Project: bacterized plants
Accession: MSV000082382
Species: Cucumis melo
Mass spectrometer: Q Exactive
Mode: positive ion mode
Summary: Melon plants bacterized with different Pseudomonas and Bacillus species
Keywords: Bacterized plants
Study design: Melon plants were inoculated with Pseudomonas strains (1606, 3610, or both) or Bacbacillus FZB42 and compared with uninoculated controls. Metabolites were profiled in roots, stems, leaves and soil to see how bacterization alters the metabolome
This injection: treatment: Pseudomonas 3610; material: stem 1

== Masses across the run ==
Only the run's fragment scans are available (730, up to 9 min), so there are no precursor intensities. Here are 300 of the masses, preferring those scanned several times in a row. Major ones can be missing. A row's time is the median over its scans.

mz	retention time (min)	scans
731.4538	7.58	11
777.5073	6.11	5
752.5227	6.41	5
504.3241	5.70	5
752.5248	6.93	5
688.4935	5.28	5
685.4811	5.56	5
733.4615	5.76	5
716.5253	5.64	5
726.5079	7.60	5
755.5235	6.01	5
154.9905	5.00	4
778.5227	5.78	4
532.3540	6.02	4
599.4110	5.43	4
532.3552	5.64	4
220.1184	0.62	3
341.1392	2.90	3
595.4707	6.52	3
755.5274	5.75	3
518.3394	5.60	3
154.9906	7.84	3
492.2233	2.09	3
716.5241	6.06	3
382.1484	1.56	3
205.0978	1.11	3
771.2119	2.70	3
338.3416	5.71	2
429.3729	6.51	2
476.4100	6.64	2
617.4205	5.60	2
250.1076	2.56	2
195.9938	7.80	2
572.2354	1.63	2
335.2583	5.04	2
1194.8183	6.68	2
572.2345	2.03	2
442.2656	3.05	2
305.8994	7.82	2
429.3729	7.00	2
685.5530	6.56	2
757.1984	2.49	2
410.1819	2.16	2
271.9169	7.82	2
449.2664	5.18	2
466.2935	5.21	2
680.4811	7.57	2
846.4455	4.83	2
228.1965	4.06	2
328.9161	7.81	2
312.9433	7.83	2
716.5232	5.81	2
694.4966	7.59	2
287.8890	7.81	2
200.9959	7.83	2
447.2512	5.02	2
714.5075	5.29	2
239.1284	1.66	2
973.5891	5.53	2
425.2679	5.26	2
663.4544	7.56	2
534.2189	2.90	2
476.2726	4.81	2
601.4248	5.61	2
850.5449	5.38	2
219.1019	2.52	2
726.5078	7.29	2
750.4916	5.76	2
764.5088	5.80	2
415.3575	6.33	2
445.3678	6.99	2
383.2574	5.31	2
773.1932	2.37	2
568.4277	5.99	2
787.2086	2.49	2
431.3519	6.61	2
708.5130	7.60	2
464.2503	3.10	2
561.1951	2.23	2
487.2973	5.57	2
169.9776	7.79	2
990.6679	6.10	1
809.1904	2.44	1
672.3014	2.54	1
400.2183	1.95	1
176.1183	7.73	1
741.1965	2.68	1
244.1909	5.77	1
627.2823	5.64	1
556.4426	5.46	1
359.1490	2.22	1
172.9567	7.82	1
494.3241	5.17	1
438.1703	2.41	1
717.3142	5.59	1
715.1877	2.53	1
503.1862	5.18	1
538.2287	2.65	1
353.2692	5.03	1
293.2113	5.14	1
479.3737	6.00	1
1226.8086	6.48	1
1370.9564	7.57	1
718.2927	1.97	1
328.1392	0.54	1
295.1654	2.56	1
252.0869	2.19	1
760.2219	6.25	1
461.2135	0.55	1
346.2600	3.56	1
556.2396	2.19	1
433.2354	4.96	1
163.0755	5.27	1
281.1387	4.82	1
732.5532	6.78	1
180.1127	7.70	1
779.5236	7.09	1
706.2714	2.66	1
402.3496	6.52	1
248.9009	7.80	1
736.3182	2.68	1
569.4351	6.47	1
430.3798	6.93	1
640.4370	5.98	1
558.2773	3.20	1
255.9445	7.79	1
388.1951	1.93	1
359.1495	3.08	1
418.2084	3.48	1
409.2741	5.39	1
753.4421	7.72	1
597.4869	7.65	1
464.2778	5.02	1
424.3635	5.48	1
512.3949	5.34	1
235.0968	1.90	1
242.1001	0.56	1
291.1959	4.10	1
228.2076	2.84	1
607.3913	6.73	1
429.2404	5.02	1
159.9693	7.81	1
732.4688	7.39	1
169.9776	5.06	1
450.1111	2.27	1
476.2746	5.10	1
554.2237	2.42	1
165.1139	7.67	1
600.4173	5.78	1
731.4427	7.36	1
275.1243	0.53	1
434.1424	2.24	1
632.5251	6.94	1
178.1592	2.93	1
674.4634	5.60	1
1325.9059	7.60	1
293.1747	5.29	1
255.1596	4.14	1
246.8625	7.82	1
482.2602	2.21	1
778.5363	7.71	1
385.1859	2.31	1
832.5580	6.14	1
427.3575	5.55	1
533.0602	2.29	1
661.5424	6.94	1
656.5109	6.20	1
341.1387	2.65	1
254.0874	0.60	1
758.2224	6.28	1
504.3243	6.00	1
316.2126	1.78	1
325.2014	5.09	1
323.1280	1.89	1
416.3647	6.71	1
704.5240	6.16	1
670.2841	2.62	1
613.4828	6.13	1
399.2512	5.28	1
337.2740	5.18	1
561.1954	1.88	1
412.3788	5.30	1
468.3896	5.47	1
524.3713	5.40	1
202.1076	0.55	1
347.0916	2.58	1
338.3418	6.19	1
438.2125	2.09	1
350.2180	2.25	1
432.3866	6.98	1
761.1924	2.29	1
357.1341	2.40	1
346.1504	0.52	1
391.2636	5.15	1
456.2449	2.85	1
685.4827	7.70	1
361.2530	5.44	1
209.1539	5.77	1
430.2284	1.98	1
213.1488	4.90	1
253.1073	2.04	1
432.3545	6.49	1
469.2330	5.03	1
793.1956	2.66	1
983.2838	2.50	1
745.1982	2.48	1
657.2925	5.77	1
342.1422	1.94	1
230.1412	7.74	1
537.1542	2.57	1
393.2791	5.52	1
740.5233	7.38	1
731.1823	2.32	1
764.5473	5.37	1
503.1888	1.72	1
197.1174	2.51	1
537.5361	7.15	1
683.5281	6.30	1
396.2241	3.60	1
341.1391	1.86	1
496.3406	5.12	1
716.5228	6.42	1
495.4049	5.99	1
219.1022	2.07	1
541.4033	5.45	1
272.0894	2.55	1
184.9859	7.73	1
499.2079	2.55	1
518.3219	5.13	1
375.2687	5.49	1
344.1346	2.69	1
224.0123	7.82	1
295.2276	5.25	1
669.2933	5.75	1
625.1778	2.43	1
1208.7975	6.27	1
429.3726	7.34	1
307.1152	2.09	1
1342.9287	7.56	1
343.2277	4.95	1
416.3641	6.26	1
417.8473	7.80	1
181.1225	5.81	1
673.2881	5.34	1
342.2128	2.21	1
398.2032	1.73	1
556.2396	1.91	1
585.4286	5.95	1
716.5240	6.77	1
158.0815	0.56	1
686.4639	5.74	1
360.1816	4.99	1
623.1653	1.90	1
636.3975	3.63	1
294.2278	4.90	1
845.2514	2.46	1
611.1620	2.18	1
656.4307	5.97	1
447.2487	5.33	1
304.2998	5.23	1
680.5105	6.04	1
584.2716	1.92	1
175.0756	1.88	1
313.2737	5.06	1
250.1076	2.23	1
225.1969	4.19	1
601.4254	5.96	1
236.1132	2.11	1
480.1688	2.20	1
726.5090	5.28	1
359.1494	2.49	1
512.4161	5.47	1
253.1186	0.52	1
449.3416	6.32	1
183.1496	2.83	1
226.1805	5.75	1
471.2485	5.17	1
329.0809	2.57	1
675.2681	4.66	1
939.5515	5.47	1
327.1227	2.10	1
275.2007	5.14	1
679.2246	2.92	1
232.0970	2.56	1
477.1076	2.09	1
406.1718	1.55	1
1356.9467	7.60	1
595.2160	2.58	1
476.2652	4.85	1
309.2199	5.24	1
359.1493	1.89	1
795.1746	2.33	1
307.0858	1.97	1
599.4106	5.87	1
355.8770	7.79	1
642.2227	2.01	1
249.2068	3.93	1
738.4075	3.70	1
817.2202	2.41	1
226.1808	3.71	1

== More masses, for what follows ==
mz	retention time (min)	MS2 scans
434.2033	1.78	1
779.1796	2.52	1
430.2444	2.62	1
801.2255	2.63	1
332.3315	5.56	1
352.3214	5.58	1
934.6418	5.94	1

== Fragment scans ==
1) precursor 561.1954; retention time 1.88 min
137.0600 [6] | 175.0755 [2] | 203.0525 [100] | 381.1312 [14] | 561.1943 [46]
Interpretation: Mass differences fit C6H12O6 to 381.1312. Likely Tanegoside (Not validated), COc1cc(C2OCC(C(OC3OC(CO)C(O)C(O)C3O)c3ccc(O)c(OC)c3)C2CO)ccc1O or a close isomer (C26H34O12, [M+Na]+). Class: Lignan glycosides.
Structure candidates for C26H34O12 [M+Na]+, most likely first: Tanegoside (Not validated), COc1cc(C2OCC(C(OC3OC(CO)C(O)C(O)C3O)c3ccc(O)c(OC)c3)C2CO)ccc1O, p=18%; other, p=82%

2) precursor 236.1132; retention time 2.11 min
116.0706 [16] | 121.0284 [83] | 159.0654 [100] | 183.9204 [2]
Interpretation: [M+NH4]+ of C9H14O6, probably triacetin, CC(=O)OCC(COC(C)=O)OC(C)=O.
Structure candidates for C9H14O6 [M+NH4]+, most likely first: triacetin, CC(=O)OCC(COC(C)=O)OC(C)=O, p=86%; 1,1-diacetyloxypropan-2-yl acetate, CC(=O)OC(C)C(OC(C)=O)OC(C)=O, p=3%; other, p=11%

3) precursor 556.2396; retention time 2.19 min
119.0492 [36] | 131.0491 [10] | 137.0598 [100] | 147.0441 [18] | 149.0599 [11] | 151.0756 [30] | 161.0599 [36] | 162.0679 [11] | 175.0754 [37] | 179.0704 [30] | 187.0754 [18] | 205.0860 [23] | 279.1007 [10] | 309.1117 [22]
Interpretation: Tentatively COc1cc(C(OC2OC(CO)C(O)C(O)C2O)C(CO)Oc2ccc(C=CCO)cc2OC)ccc1O or a related isomer (C26H34O12, [M+NH4]+).

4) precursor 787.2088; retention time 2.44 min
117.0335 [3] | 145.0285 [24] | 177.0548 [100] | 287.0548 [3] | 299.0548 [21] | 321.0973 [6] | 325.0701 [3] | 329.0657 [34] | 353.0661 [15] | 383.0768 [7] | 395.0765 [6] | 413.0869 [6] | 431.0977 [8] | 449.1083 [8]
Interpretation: COc1cc(C=CC(=O)OCC2OC(OC3C(c4c(O)cc5oc(-c6ccc(O)c(O)c6)cc(=O)c5c4O)OC(CO)C(O)C3O)C(O)C(O)C2O)ccc1O or a close isomer (C37H38O19, [M+H]+). Class: Flavonoids.
Structure candidates for C37H38O19 [M+H]+, most likely first: COc1cc(C=CC(=O)OCC2OC(OC3C(c4c(O)cc5oc(-c6ccc(O)c(O)c6)cc(=O)c5c4O)OC(CO)C(O)C3O)C(O)C(O)C2O)ccc1O, p=19%; 7-O-(6-feruoylglucosyl)isoorientin, COc1cc(C=CC(=O)OCC2OC(Oc3cc4oc(-c5ccc(O)c(O)c5)cc(=O)c4c(O)c3C3OC(CO)C(O)C(O)C3O)C(O)C(O)C2O)ccc1O, p=8%; other, p=73%

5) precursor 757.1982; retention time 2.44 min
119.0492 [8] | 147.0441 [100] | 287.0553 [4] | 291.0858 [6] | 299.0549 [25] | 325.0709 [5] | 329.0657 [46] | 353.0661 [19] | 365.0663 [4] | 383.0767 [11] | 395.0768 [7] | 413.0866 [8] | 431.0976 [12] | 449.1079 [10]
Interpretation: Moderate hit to Isoorientin-2''-O-(6'''-(E)-P-coumaroyl)-glucoside, O=C(C=Cc1ccc(O)cc1)OCC1OC(OC2C(c3c(O)cc4oc(-c5ccc(O)c(O)c5)cc(=O)c4c3O)OC(CO)C(O)C2O)C(O)C(O)C1O; C36H36O18 as [M+H]+. The formula is firmer than the structure. Class: Phenylpropanoids and polyketides / Flavonoids.

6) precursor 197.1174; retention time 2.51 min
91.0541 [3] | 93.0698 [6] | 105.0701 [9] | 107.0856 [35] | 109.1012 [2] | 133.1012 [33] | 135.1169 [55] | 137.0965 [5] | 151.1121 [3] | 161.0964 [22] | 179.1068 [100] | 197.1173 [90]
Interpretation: Neutral formula C11H16O3 ([M+H]+); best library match Loliolide, SMILES CC1(C)CC(O)CC2(C)OC(=O)C=C12. Class: Benzofurans.

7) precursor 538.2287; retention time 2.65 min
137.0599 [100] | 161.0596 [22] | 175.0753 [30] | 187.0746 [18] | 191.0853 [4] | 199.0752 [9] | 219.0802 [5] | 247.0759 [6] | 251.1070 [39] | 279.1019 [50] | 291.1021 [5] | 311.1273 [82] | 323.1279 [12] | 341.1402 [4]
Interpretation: [M+NH4]+ of C26H32O11. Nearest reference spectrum Dehydrodiconiferyl alcohol 4-O-beta-D-glucopyranoside, COc1cc(C2Oc3c(OC)cc(C=CCO)cc3C2CO)ccc1OC1OC(CO)C(O)C(O)C1O; the fit is partial, so an isomer is as likely. Class: Phenylpropanoids and polyketides > 2-arylbenzofuran flavonoids.

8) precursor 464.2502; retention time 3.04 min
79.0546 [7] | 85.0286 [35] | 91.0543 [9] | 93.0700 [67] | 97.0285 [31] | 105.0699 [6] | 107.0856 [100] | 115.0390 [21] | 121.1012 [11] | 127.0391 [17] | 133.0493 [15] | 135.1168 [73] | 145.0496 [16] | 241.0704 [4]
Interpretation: C21H34O10, [M+NH4]+: CC1(C)C2CC=C(COC3OC(COC4OCC(O)(CO)C4O)C(O)C(O)C3O)C1C2 or an isomer (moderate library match). The isomer [(1S,5R)-6,6-Dimethylbicyclo[3.1.1]hept-2-en-2-yl]methyl 6-O-alpha-L-arabinopyranosyl-beta-D-glucopyranoside (CC1(C)C2CC=C(COC3OC(COC4OCC(O)C(O)C4O)C(O)C(O)C3O)C1C2) fits about as well. Compound class: Lipids and lipid-like molecules / Prenol lipids.

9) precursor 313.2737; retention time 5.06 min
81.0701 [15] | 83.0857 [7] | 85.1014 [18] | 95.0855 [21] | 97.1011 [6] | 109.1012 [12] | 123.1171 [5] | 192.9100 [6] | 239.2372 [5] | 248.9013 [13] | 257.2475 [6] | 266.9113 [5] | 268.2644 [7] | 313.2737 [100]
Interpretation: Likely the lipid MG 16:0 (C19H38O4, [M+H-H2O]+).

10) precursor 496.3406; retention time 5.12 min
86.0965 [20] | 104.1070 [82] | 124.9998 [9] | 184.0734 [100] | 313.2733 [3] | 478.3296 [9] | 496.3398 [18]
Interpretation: Fragments are those of a lysophosphatidylcholine. Mass fits LPC 16:0, C24H50NO7P, as [M+H]+.

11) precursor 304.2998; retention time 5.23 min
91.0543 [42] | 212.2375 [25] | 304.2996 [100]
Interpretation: Benzododecinium, CCCCCCCCCCCC[N+](C)(C)Cc1ccccc1 or a close isomer (C21H38N, [M]+). Class: Benzene and substituted derivatives.

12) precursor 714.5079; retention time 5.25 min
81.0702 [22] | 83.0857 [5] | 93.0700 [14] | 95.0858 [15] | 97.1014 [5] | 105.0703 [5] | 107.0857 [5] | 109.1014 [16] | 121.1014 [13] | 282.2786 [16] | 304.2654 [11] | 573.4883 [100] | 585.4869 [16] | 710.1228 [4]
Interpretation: Level 3: PE 34:3 | C39H72NO8P | [M+H]+. Sum composition; the individual chains are not resolved.

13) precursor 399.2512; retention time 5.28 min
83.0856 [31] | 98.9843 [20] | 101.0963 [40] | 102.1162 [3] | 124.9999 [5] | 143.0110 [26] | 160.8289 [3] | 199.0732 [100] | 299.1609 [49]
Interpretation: [M+H]+ of Tri(butoxyethyl)phosphate (C18H39O7P); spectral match. CCCCOCCOP(=O)(OCCOCCCC)OCCOCCCC. Compound class: Organic acids and derivatives > Organic phosphoric acids and derivatives.

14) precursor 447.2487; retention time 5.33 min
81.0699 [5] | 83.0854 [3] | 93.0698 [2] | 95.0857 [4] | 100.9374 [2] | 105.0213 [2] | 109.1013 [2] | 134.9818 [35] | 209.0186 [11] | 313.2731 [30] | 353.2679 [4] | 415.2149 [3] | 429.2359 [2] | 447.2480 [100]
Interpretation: Tentatively CCCCCCCCCCCCCCCC(=O)OCC(O)COP(=O)(O)OC or a related isomer (C20H41O7P, [M+Na]+). Class: Glycerophospholipids.

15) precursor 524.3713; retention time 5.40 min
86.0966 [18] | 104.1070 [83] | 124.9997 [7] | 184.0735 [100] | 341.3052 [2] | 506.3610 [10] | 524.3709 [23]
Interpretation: lysophosphatidylcholine; LPC 18:0; C26H54NO7P; [M+H]+. Branching and the place of the chain on the backbone are not determined.

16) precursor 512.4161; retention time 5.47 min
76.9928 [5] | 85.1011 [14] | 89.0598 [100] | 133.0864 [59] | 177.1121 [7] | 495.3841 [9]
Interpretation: Tentatively Dodecylheptaglycol, CCCCCCCCCCCCOCCOCCOCCOCCOCCOCCOCCO or a related isomer (C26H54O8, [M+NH4]+). Class: Organooxygen compounds.

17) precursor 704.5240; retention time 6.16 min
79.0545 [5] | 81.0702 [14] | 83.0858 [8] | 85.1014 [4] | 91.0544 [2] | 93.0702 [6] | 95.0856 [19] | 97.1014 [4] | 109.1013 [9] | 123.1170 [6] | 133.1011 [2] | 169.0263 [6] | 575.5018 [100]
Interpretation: Tentatively CCCCCC=CCC=CCCCCCCCC(=O)OC(COC(=O)CCCCCCCCCCCCCCC)COP(=O)(O)OC or a related isomer (C38H71O8P, [M+NH4]+). Class: Glycerophospholipids.

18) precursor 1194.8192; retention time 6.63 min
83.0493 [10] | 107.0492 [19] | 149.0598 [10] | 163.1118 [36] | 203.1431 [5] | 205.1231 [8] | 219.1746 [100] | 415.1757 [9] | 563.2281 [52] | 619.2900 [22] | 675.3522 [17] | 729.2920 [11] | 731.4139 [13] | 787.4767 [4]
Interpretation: [M+NH4]+ of C73H108O12, probably Antioxidant 1010, CC(C)(C)c1cc(CCC(=O)OCC(COC(=O)CCc2cc(C(C)(C)C)c(O)c(C(C)(C)C)c2)(COC(=O)CCc2cc(C(C)(C)C)c(O)c(C(C)(C)C)c2)COC(=O)CCc2cc(C(C)(C)C)c(O)c(C(C)(C)C)c2)cc(C(C)(C)C)c1O.
Structure candidates for C73H108O12 [M+NH4]+, most likely first: Antioxidant 1010, CC(C)(C)c1cc(CCC(=O)OCC(COC(=O)CCc2cc(C(C)(C)C)c(O)c(C(C)(C)C)c2)(COC(=O)CCc2cc(C(C)(C)C)c(O)c(C(C)(C)C)c2)COC(=O)CCc2cc(C(C)(C)C)c(O)c(C(C)(C)C)c2)cc(C(C)(C)C)c1O, p=85%; other, p=15%

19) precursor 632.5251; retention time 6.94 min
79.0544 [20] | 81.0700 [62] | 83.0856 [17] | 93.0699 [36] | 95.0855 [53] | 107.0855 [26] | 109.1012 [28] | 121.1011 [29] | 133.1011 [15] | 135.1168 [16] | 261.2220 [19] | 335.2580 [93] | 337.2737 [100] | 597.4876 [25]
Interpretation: Lipid: DG 18:2_18:3 (C39H66O5, [M+NH4]+). Chain lengths come from the fragments; sn-positions and double-bond positions are open.

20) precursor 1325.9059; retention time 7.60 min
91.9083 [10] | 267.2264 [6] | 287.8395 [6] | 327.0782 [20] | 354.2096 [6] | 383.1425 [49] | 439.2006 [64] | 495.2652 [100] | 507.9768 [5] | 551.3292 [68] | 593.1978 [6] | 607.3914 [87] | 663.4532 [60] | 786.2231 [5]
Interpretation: Tentatively Tris(2,4-di-tert-butylphenyl)phosphate, CC(C)(C)c1ccc(OP(=O)(Oc2ccc(C(C)(C)C)cc2C(C)(C)C)Oc2ccc(C(C)(C)C)cc2C(C)(C)C)c(C(C)(C)C)c1 (C42H63O4P, [2M+H]+). Another ion of the same compound would help confirm this.

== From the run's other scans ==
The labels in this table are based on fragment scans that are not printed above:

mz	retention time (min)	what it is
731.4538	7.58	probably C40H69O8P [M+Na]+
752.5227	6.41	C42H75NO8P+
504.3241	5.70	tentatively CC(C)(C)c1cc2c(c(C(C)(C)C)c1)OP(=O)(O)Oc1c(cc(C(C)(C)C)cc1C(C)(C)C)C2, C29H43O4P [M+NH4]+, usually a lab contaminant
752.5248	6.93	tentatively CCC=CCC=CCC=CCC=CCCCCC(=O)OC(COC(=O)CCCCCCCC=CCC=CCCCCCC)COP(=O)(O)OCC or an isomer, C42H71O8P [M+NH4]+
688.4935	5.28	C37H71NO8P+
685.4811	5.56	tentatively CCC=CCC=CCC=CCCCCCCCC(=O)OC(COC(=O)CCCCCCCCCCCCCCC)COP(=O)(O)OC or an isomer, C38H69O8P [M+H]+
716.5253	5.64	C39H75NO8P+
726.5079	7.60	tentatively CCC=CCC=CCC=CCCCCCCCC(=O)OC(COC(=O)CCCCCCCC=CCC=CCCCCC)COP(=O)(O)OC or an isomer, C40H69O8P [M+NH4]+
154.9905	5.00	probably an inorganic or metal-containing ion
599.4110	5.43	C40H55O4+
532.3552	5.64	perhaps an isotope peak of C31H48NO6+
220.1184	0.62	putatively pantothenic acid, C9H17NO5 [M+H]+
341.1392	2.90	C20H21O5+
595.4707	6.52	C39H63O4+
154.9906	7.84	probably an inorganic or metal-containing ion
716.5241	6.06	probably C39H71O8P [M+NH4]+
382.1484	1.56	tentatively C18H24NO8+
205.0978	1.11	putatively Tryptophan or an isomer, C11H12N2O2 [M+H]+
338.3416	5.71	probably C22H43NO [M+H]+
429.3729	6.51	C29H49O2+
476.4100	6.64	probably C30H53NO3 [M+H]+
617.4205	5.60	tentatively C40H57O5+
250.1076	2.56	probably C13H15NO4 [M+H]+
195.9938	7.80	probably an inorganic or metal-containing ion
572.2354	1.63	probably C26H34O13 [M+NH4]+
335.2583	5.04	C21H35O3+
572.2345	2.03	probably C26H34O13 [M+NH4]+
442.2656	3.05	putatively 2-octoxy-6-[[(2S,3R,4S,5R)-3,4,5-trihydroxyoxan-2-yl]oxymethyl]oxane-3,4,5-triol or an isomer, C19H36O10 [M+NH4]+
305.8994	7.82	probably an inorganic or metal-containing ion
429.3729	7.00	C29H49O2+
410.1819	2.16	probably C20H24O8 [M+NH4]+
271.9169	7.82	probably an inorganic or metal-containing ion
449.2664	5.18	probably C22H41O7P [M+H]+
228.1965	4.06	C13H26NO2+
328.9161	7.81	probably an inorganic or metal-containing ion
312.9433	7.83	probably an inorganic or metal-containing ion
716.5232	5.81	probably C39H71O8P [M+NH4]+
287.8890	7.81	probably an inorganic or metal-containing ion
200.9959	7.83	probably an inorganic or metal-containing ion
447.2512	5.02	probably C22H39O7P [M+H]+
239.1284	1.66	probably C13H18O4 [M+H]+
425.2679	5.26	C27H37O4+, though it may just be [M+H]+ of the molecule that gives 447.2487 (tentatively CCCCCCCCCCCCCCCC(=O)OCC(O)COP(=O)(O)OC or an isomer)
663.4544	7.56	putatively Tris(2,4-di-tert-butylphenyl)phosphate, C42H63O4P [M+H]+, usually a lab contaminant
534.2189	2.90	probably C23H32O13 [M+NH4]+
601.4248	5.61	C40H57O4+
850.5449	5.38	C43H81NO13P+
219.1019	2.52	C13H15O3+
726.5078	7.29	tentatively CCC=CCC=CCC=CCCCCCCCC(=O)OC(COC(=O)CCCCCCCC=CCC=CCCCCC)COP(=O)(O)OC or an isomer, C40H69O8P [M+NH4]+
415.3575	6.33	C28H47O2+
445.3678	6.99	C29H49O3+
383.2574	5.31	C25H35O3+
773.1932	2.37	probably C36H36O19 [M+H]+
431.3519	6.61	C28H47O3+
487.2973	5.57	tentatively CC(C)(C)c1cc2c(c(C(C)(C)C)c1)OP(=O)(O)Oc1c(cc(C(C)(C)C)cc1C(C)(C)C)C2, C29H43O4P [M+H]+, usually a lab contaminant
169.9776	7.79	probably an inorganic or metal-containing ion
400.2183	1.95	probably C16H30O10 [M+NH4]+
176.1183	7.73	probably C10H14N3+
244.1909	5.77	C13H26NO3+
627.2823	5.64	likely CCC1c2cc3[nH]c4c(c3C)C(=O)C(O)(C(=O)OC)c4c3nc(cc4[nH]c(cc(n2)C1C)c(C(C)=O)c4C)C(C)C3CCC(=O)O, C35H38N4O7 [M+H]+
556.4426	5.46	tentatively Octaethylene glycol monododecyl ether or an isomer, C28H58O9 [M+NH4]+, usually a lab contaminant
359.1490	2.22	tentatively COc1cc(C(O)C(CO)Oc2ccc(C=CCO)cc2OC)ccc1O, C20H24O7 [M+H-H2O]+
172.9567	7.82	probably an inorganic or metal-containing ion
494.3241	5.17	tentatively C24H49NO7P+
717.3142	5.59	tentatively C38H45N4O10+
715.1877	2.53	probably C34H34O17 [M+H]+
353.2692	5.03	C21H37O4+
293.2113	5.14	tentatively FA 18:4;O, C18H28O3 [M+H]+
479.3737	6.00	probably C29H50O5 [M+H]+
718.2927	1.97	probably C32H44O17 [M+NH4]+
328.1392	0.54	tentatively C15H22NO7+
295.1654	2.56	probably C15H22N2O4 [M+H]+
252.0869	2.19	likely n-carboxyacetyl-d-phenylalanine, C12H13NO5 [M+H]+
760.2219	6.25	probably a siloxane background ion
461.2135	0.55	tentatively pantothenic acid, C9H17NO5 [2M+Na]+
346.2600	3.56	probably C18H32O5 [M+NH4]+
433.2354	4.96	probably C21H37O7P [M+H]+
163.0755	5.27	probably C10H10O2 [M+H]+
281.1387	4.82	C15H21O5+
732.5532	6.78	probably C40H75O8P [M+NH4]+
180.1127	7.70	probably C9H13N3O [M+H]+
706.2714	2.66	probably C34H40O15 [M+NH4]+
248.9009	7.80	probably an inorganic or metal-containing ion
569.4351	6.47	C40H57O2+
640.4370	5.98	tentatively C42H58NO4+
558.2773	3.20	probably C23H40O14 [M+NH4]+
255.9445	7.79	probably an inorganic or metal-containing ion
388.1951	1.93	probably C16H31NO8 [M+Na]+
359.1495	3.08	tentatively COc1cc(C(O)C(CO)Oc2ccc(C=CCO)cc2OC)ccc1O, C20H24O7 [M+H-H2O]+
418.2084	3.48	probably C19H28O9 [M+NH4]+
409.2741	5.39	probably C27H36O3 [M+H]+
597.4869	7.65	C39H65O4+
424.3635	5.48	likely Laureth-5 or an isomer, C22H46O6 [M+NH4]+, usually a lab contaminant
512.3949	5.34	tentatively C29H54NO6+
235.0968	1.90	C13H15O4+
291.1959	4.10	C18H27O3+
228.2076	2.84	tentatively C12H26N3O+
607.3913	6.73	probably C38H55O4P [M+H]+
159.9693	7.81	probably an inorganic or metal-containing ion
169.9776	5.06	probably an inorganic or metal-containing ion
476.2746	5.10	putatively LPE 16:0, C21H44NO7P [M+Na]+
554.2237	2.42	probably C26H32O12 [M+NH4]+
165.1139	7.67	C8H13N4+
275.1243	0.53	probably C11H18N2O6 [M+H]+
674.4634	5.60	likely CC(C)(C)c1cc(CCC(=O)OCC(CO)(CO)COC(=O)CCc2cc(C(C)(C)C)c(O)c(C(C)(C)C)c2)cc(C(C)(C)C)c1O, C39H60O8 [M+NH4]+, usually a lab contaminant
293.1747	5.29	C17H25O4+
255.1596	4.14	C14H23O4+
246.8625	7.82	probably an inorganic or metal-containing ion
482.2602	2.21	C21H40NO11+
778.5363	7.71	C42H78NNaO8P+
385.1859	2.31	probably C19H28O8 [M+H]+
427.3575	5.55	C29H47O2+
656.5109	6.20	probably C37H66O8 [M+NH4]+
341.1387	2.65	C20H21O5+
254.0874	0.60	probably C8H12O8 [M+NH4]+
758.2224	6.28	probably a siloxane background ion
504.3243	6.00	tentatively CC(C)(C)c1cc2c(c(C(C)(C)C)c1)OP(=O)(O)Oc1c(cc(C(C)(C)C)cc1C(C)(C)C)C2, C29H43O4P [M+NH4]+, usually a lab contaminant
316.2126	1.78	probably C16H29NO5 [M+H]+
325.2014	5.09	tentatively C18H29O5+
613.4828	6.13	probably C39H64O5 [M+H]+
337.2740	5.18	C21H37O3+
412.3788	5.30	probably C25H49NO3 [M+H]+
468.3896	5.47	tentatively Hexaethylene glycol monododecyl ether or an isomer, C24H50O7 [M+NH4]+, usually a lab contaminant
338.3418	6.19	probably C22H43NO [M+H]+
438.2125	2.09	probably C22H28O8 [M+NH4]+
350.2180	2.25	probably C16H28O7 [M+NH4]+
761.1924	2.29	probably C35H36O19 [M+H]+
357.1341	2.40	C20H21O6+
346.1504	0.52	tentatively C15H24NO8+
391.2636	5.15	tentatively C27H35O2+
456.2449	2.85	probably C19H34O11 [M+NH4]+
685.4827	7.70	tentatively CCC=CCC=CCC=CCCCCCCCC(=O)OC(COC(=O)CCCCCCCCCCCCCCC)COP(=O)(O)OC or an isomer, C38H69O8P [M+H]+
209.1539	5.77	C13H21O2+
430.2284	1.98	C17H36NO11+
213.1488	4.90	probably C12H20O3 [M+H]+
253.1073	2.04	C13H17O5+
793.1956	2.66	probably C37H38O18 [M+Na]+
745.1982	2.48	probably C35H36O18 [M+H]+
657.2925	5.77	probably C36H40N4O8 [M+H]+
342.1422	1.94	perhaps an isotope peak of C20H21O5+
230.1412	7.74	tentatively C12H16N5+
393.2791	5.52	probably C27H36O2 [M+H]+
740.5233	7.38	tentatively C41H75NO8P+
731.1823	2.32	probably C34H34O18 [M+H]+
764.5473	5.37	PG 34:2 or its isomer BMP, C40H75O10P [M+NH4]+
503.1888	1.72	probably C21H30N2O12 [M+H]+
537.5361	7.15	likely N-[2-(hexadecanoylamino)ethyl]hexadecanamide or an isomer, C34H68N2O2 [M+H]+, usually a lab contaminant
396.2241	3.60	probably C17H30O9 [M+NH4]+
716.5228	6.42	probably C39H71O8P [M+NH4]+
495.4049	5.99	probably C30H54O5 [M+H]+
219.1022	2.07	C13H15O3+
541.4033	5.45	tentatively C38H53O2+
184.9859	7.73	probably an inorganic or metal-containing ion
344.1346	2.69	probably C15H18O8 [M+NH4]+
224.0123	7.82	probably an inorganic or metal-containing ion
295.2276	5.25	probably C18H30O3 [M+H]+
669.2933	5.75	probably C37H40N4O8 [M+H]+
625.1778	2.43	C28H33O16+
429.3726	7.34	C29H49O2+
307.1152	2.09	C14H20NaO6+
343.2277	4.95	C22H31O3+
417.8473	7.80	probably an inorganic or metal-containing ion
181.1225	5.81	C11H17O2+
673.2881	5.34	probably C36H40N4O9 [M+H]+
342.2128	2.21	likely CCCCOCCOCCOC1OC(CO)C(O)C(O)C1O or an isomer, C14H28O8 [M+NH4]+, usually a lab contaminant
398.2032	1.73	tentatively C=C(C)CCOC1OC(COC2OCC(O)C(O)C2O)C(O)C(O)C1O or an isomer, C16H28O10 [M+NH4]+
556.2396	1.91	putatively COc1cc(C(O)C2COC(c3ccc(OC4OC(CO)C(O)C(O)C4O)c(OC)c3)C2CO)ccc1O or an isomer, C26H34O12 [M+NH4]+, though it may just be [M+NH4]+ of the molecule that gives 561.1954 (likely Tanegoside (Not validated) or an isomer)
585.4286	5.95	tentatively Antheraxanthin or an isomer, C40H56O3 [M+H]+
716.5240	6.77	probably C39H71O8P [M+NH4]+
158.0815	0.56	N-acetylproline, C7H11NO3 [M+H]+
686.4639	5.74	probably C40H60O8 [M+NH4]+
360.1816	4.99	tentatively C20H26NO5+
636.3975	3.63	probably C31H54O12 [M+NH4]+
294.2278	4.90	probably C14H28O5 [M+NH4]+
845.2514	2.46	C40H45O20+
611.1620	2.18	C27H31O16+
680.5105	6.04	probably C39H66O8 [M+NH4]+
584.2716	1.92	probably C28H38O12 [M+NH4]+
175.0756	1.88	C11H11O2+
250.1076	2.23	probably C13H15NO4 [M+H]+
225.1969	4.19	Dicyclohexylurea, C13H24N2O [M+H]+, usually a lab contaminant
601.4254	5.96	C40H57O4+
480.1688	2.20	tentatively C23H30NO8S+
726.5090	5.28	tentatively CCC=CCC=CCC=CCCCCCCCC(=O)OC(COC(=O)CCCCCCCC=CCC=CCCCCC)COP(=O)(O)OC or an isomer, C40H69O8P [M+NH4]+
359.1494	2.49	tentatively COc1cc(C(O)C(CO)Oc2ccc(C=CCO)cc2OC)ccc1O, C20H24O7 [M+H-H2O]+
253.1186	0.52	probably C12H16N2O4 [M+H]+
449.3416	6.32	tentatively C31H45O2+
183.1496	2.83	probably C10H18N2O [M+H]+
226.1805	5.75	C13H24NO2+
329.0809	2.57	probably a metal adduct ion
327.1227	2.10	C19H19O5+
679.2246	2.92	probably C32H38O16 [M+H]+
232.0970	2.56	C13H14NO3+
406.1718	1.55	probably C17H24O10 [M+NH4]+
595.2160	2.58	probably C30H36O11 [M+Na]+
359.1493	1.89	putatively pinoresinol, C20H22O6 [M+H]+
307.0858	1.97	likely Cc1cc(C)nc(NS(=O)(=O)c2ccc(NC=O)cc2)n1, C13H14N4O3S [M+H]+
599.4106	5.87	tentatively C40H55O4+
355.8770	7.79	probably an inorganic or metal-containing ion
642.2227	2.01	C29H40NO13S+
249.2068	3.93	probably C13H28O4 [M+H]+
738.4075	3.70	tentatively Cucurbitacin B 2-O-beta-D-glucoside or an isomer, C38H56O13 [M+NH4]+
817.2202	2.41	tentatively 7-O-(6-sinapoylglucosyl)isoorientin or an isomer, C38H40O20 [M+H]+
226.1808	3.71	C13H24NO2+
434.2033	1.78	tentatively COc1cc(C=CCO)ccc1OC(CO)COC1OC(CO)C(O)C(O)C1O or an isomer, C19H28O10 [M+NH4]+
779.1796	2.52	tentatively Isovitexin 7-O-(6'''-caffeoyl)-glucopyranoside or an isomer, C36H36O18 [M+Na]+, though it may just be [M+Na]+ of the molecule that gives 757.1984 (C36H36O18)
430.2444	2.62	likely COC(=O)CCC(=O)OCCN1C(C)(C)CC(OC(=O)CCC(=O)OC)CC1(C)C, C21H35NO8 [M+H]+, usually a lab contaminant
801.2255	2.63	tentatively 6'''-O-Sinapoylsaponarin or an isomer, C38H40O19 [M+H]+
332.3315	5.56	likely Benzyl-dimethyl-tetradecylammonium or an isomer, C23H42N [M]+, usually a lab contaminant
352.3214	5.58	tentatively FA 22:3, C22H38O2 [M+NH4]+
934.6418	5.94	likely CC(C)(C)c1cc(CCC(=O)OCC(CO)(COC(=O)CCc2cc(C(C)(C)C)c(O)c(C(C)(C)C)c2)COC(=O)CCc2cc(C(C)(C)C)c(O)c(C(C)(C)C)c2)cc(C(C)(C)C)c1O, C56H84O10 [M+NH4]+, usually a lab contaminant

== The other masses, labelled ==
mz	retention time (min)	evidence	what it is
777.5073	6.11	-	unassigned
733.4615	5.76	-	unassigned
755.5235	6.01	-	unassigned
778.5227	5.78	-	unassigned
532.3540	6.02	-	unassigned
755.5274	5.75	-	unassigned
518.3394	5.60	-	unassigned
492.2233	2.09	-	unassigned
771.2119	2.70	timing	probably [M+H]+ of the molecule that gives 793.1956 (C37H38O18)
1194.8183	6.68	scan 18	likely Antioxidant 1010, C73H108O12 [M+NH4]+, usually a lab contaminant
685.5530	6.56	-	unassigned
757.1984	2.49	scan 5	tentatively Isoorientin-2''-O-(6'''-(E)-P-coumaroyl)-glucoside or an isomer, C36H36O18 [M+H]+
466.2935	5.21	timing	probably [M+NH4]+ of the molecule that gives 449.2664 (C22H41O7P)
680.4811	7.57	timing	probably [M+NH4]+ of the molecule that gives 663.4544 (putatively Tris(2,4-di-tert-butylphenyl)phosphate), usually a lab contaminant
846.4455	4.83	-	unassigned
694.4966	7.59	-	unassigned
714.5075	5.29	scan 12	PE 34:3, C39H72NO8P [M+H]+
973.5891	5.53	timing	probably [2M+H]+ of the molecule that gives 487.2973 (C29H43O4P), usually a lab contaminant
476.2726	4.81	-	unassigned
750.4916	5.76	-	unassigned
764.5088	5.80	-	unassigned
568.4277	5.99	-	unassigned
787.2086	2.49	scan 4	COc1cc(C=CC(=O)OCC2OC(OC3C(c4c(O)cc5oc(-c6ccc(O)c(O)c6)cc(=O)c5c4O)OC(CO)C(O)C3O)C(O)C(O)C2O)ccc1O or an isomer, C37H38O19 [M+H]+
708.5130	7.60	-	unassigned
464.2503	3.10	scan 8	tentatively CC1(C)C2CC=C(COC3OC(COC4OCC(O)(CO)C4O)C(O)C(O)C3O)C1C2 or an isomer, C21H34O10 [M+NH4]+
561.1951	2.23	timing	probably [M+Na]+ of the molecule that gives 556.2396 (C26H34O12)
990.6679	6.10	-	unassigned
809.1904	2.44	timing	probably [M+Na]+ of the molecule that gives 787.2086 (C37H38O19)
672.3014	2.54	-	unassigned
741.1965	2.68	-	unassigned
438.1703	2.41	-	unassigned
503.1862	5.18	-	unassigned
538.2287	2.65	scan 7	tentatively Dehydrodiconiferyl alcohol 4-O-beta-D-glucopyranoside or an isomer, C26H32O11 [M+NH4]+
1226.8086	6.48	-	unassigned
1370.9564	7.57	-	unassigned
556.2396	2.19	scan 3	tentatively COc1cc(C(OC2OC(CO)C(O)C(O)C2O)C(CO)Oc2ccc(C=CCO)cc2OC)ccc1O or an isomer, C26H34O12 [M+NH4]+
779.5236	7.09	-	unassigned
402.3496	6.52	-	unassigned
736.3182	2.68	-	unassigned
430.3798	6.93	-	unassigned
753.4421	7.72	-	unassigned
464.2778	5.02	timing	probably [M+NH4]+ of the molecule that gives 447.2512 (C22H39O7P)
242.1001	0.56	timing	probably [M+Na]+ of the molecule that gives 220.1184 (putatively pantothenic acid)
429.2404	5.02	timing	probably [M+H-H2O]+ of the molecule that gives 447.2512 (C22H39O7P)
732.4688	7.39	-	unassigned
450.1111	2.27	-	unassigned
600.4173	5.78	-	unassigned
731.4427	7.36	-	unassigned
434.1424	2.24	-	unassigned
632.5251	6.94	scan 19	DG 18:2_18:3, C39H66O5 [M+NH4]+
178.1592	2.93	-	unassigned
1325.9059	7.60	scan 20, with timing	probably [2M+H]+ of the molecule that gives 663.4544 (putatively Tris(2,4-di-tert-butylphenyl)phosphate), usually a lab contaminant
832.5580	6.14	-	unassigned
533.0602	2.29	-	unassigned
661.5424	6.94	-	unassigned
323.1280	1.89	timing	probably [M+H-2H2O]+ of the molecule that gives 359.1493 (putatively pinoresinol)
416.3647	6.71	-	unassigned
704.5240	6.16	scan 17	tentatively CCCCCC=CCC=CCCCCCCCC(=O)OC(COC(=O)CCCCCCCCCCCCCCC)COP(=O)(O)OC or an isomer, C38H71O8P [M+NH4]+
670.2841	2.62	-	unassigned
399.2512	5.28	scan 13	putatively Tri(butoxyethyl)phosphate, C18H39O7P [M+H]+, usually a lab contaminant
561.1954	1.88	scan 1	likely Tanegoside (Not validated) or an isomer, C26H34O12 [M+Na]+
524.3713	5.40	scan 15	LPC 18:0, C26H54NO7P [M+H]+
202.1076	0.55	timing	probably [M+H-H2O]+ of the molecule that gives 220.1184 (putatively pantothenic acid)
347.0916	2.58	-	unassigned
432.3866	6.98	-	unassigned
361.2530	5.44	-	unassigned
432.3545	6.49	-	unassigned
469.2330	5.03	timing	probably [M+Na]+ of the molecule that gives 447.2512 (C22H39O7P)
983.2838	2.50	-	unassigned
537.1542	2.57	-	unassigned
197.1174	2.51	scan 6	putatively Loliolide, C11H16O3 [M+H]+
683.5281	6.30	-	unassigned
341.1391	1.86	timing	probably [M+H-H2O]+ of the molecule that gives 359.1493 (putatively pinoresinol)
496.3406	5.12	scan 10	LPC 16:0, C24H50NO7P [M+H]+
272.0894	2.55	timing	probably [M+Na]+ of the molecule that gives 250.1076 (C13H15NO4)
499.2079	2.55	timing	probably [2M+H]+ of the molecule that gives 250.1076 (C13H15NO4)
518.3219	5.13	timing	probably [M+Na]+ of the molecule that gives 496.3406 (LPC 16:0)
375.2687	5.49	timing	probably [M+H-H2O]+ of the molecule that gives 393.2791 (C27H36O2)
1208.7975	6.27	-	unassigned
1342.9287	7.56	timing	probably [2M+NH4]+ of the molecule that gives 663.4544 (putatively Tris(2,4-di-tert-butylphenyl)phosphate), usually a lab contaminant
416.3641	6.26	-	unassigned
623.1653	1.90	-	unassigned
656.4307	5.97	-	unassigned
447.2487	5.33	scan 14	tentatively CCCCCCCCCCCCCCCC(=O)OCC(O)COP(=O)(O)OC or an isomer, C20H41O7P [M+Na]+
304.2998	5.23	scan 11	Benzododecinium or an isomer, C21H38N [M]+, usually a lab contaminant
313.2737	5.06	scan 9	likely MG 16:0, C19H38O4 [M+H-H2O]+
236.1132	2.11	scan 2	likely triacetin, C9H14O6 [M+NH4]+
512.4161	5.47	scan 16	tentatively Dodecylheptaglycol or an isomer, C26H54O8 [M+NH4]+, usually a lab contaminant
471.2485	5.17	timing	probably [M+Na]+ of the molecule that gives 449.2664 (C22H41O7P)
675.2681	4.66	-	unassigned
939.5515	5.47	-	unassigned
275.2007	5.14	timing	probably [M+H-H2O]+ of the molecule that gives 293.2113 (tentatively FA 18:4;O)
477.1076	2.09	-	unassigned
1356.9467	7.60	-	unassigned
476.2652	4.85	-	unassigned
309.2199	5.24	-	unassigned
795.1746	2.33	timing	probably [M+Na]+ of the molecule that gives 773.1932 (C36H36O19)

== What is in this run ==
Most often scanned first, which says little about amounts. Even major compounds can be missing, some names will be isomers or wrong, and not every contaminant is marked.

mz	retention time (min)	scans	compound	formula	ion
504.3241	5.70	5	tentatively CC(C)(C)c1cc2c(c(C(C)(C)C)c1)OP(=O)(O)Oc1c(cc(C(C)(C)C)cc1C(C)(C)C)C2, usually a lab contaminant	C29H43O4P	[M+NH4]+
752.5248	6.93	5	tentatively CCC=CCC=CCC=CCC=CCCCCC(=O)OC(COC(=O)CCCCCCCC=CCC=CCCCCCC)COP(=O)(O)OCC or an isomer	C42H71O8P	[M+NH4]+
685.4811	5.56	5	tentatively CCC=CCC=CCC=CCCCCCCCC(=O)OC(COC(=O)CCCCCCCCCCCCCCC)COP(=O)(O)OC or an isomer	C38H69O8P	[M+H]+
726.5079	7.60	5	tentatively CCC=CCC=CCC=CCCCCCCCC(=O)OC(COC(=O)CCCCCCCC=CCC=CCCCCC)COP(=O)(O)OC or an isomer	C40H69O8P	[M+NH4]+
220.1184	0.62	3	putatively pantothenic acid	C9H17NO5	[M+H]+
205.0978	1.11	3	putatively Tryptophan or an isomer	C11H12N2O2	[M+H]+
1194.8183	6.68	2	likely Antioxidant 1010, usually a lab contaminant	C73H108O12	[M+NH4]+
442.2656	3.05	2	putatively 2-octoxy-6-[[(2S,3R,4S,5R)-3,4,5-trihydroxyoxan-2-yl]oxymethyl]oxane-3,4,5-triol or an isomer	C19H36O10	[M+NH4]+
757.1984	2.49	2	tentatively Isoorientin-2''-O-(6'''-(E)-P-coumaroyl)-glucoside or an isomer	C36H36O18	[M+H]+
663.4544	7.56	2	putatively Tris(2,4-di-tert-butylphenyl)phosphate, usually a lab contaminant	C42H63O4P	[M+H]+
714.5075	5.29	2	PE 34:3	C39H72NO8P	[M+H]+
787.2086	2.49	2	COc1cc(C=CC(=O)OCC2OC(OC3C(c4c(O)cc5oc(-c6ccc(O)c(O)c6)cc(=O)c5c4O)OC(CO)C(O)C3O)C(O)C(O)C2O)ccc1O or an isomer	C37H38O19	[M+H]+
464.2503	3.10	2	tentatively CC1(C)C2CC=C(COC3OC(COC4OCC(O)(CO)C4O)C(O)C(O)C3O)C1C2 or an isomer	C21H34O10	[M+NH4]+
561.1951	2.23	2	tentatively COc1cc(C(OC2OC(CO)C(O)C(O)C2O)C(CO)Oc2ccc(C=CCO)cc2OC)ccc1O or an isomer	C26H34O12	probably [M+Na]+
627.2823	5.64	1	likely CCC1c2cc3[nH]c4c(c3C)C(=O)C(O)(C(=O)OC)c4c3nc(cc4[nH]c(cc(n2)C1C)c(C(C)=O)c4C)C(C)C3CCC(=O)O	C35H38N4O7	[M+H]+
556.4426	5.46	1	tentatively Octaethylene glycol monododecyl ether or an isomer, usually a lab contaminant	C28H58O9	[M+NH4]+
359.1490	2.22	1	tentatively COc1cc(C(O)C(CO)Oc2ccc(C=CCO)cc2OC)ccc1O	C20H24O7	[M+H-H2O]+
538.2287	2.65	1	tentatively Dehydrodiconiferyl alcohol 4-O-beta-D-glucopyranoside or an isomer	C26H32O11	[M+NH4]+
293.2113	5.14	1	tentatively FA 18:4;O	C18H28O3	[M+H]+
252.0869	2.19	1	likely n-carboxyacetyl-d-phenylalanine	C12H13NO5	[M+H]+
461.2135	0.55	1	tentatively pantothenic acid	C9H17NO5	[2M+Na]+
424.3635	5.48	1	likely Laureth-5 or an isomer, usually a lab contaminant	C22H46O6	[M+NH4]+
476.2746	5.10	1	putatively LPE 16:0	C21H44NO7P	[M+Na]+
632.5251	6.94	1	DG 18:2_18:3	C39H66O5	[M+NH4]+
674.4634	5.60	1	likely CC(C)(C)c1cc(CCC(=O)OCC(CO)(CO)COC(=O)CCc2cc(C(C)(C)C)c(O)c(C(C)(C)C)c2)cc(C(C)(C)C)c1O, usually a lab contaminant	C39H60O8	[M+NH4]+
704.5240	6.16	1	tentatively CCCCCC=CCC=CCCCCCCCC(=O)OC(COC(=O)CCCCCCCCCCCCCCC)COP(=O)(O)OC or an isomer	C38H71O8P	[M+NH4]+
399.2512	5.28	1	putatively Tri(butoxyethyl)phosphate, usually a lab contaminant	C18H39O7P	[M+H]+
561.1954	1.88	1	likely Tanegoside (Not validated) or an isomer	C26H34O12	[M+Na]+
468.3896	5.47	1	tentatively Hexaethylene glycol monododecyl ether or an isomer, usually a lab contaminant	C24H50O7	[M+NH4]+
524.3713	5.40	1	LPC 18:0	C26H54NO7P	[M+H]+
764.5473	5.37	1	PG 34:2 or its isomer BMP	C40H75O10P	[M+NH4]+
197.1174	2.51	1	putatively Loliolide	C11H16O3	[M+H]+
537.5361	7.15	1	likely N-[2-(hexadecanoylamino)ethyl]hexadecanamide or an isomer, usually a lab contaminant	C34H68N2O2	[M+H]+
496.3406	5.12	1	LPC 16:0	C24H50NO7P	[M+H]+
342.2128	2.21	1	likely CCCCOCCOCCOC1OC(CO)C(O)C(O)C1O or an isomer, usually a lab contaminant	C14H28O8	[M+NH4]+
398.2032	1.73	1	tentatively C=C(C)CCOC1OC(COC2OCC(O)C(O)C2O)C(O)C(O)C1O or an isomer	C16H28O10	[M+NH4]+
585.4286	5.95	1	tentatively Antheraxanthin or an isomer	C40H56O3	[M+H]+
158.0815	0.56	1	N-acetylproline	C7H11NO3	[M+H]+
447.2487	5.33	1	tentatively CCCCCCCCCCCCCCCC(=O)OCC(O)COP(=O)(O)OC or an isomer	C20H41O7P	[M+Na]+
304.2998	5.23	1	Benzododecinium or an isomer, usually a lab contaminant	C21H38N	[M]+
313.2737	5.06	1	likely MG 16:0	C19H38O4	[M+H-H2O]+
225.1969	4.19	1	Dicyclohexylurea, usually a lab contaminant	C13H24N2O	[M+H]+
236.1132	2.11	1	likely triacetin	C9H14O6	[M+NH4]+
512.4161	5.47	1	tentatively Dodecylheptaglycol or an isomer, usually a lab contaminant	C26H54O8	[M+NH4]+
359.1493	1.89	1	putatively pinoresinol	C20H22O6	[M+H]+
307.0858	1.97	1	likely Cc1cc(C)nc(NS(=O)(=O)c2ccc(NC=O)cc2)n1	C13H14N4O3S	[M+H]+
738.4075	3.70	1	tentatively Cucurbitacin B 2-O-beta-D-glucoside or an isomer	C38H56O13	[M+NH4]+
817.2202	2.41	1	tentatively 7-O-(6-sinapoylglucosyl)isoorientin or an isomer	C38H40O20	[M+H]+
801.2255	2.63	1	tentatively 6'''-O-Sinapoylsaponarin or an isomer	C38H40O19	[M+H]+
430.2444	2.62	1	likely COC(=O)CCC(=O)OCCN1C(C)(C)CC(OC(=O)CCC(=O)OC)CC1(C)C, usually a lab contaminant	C21H35NO8	[M+H]+
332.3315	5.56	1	likely Benzyl-dimethyl-tetradecylammonium or an isomer, usually a lab contaminant	C23H42N	[M]+
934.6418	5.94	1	likely CC(C)(C)c1cc(CCC(=O)OCC(CO)(COC(=O)CCc2cc(C(C)(C)C)c(O)c(C(C)(C)C)c2)COC(=O)CCc2cc(C(C)(C)C)c(O)c(C(C)(C)C)c2)cc(C(C)(C)C)c1O, usually a lab contaminant	C56H84O10	[M+NH4]+
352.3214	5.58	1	tentatively FA 22:3	C22H38O2	[M+NH4]+
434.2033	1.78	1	tentatively COc1cc(C=CCO)ccc1OC(CO)COC1OC(CO)C(O)C(O)C1O or an isomer	C19H28O10	[M+NH4]+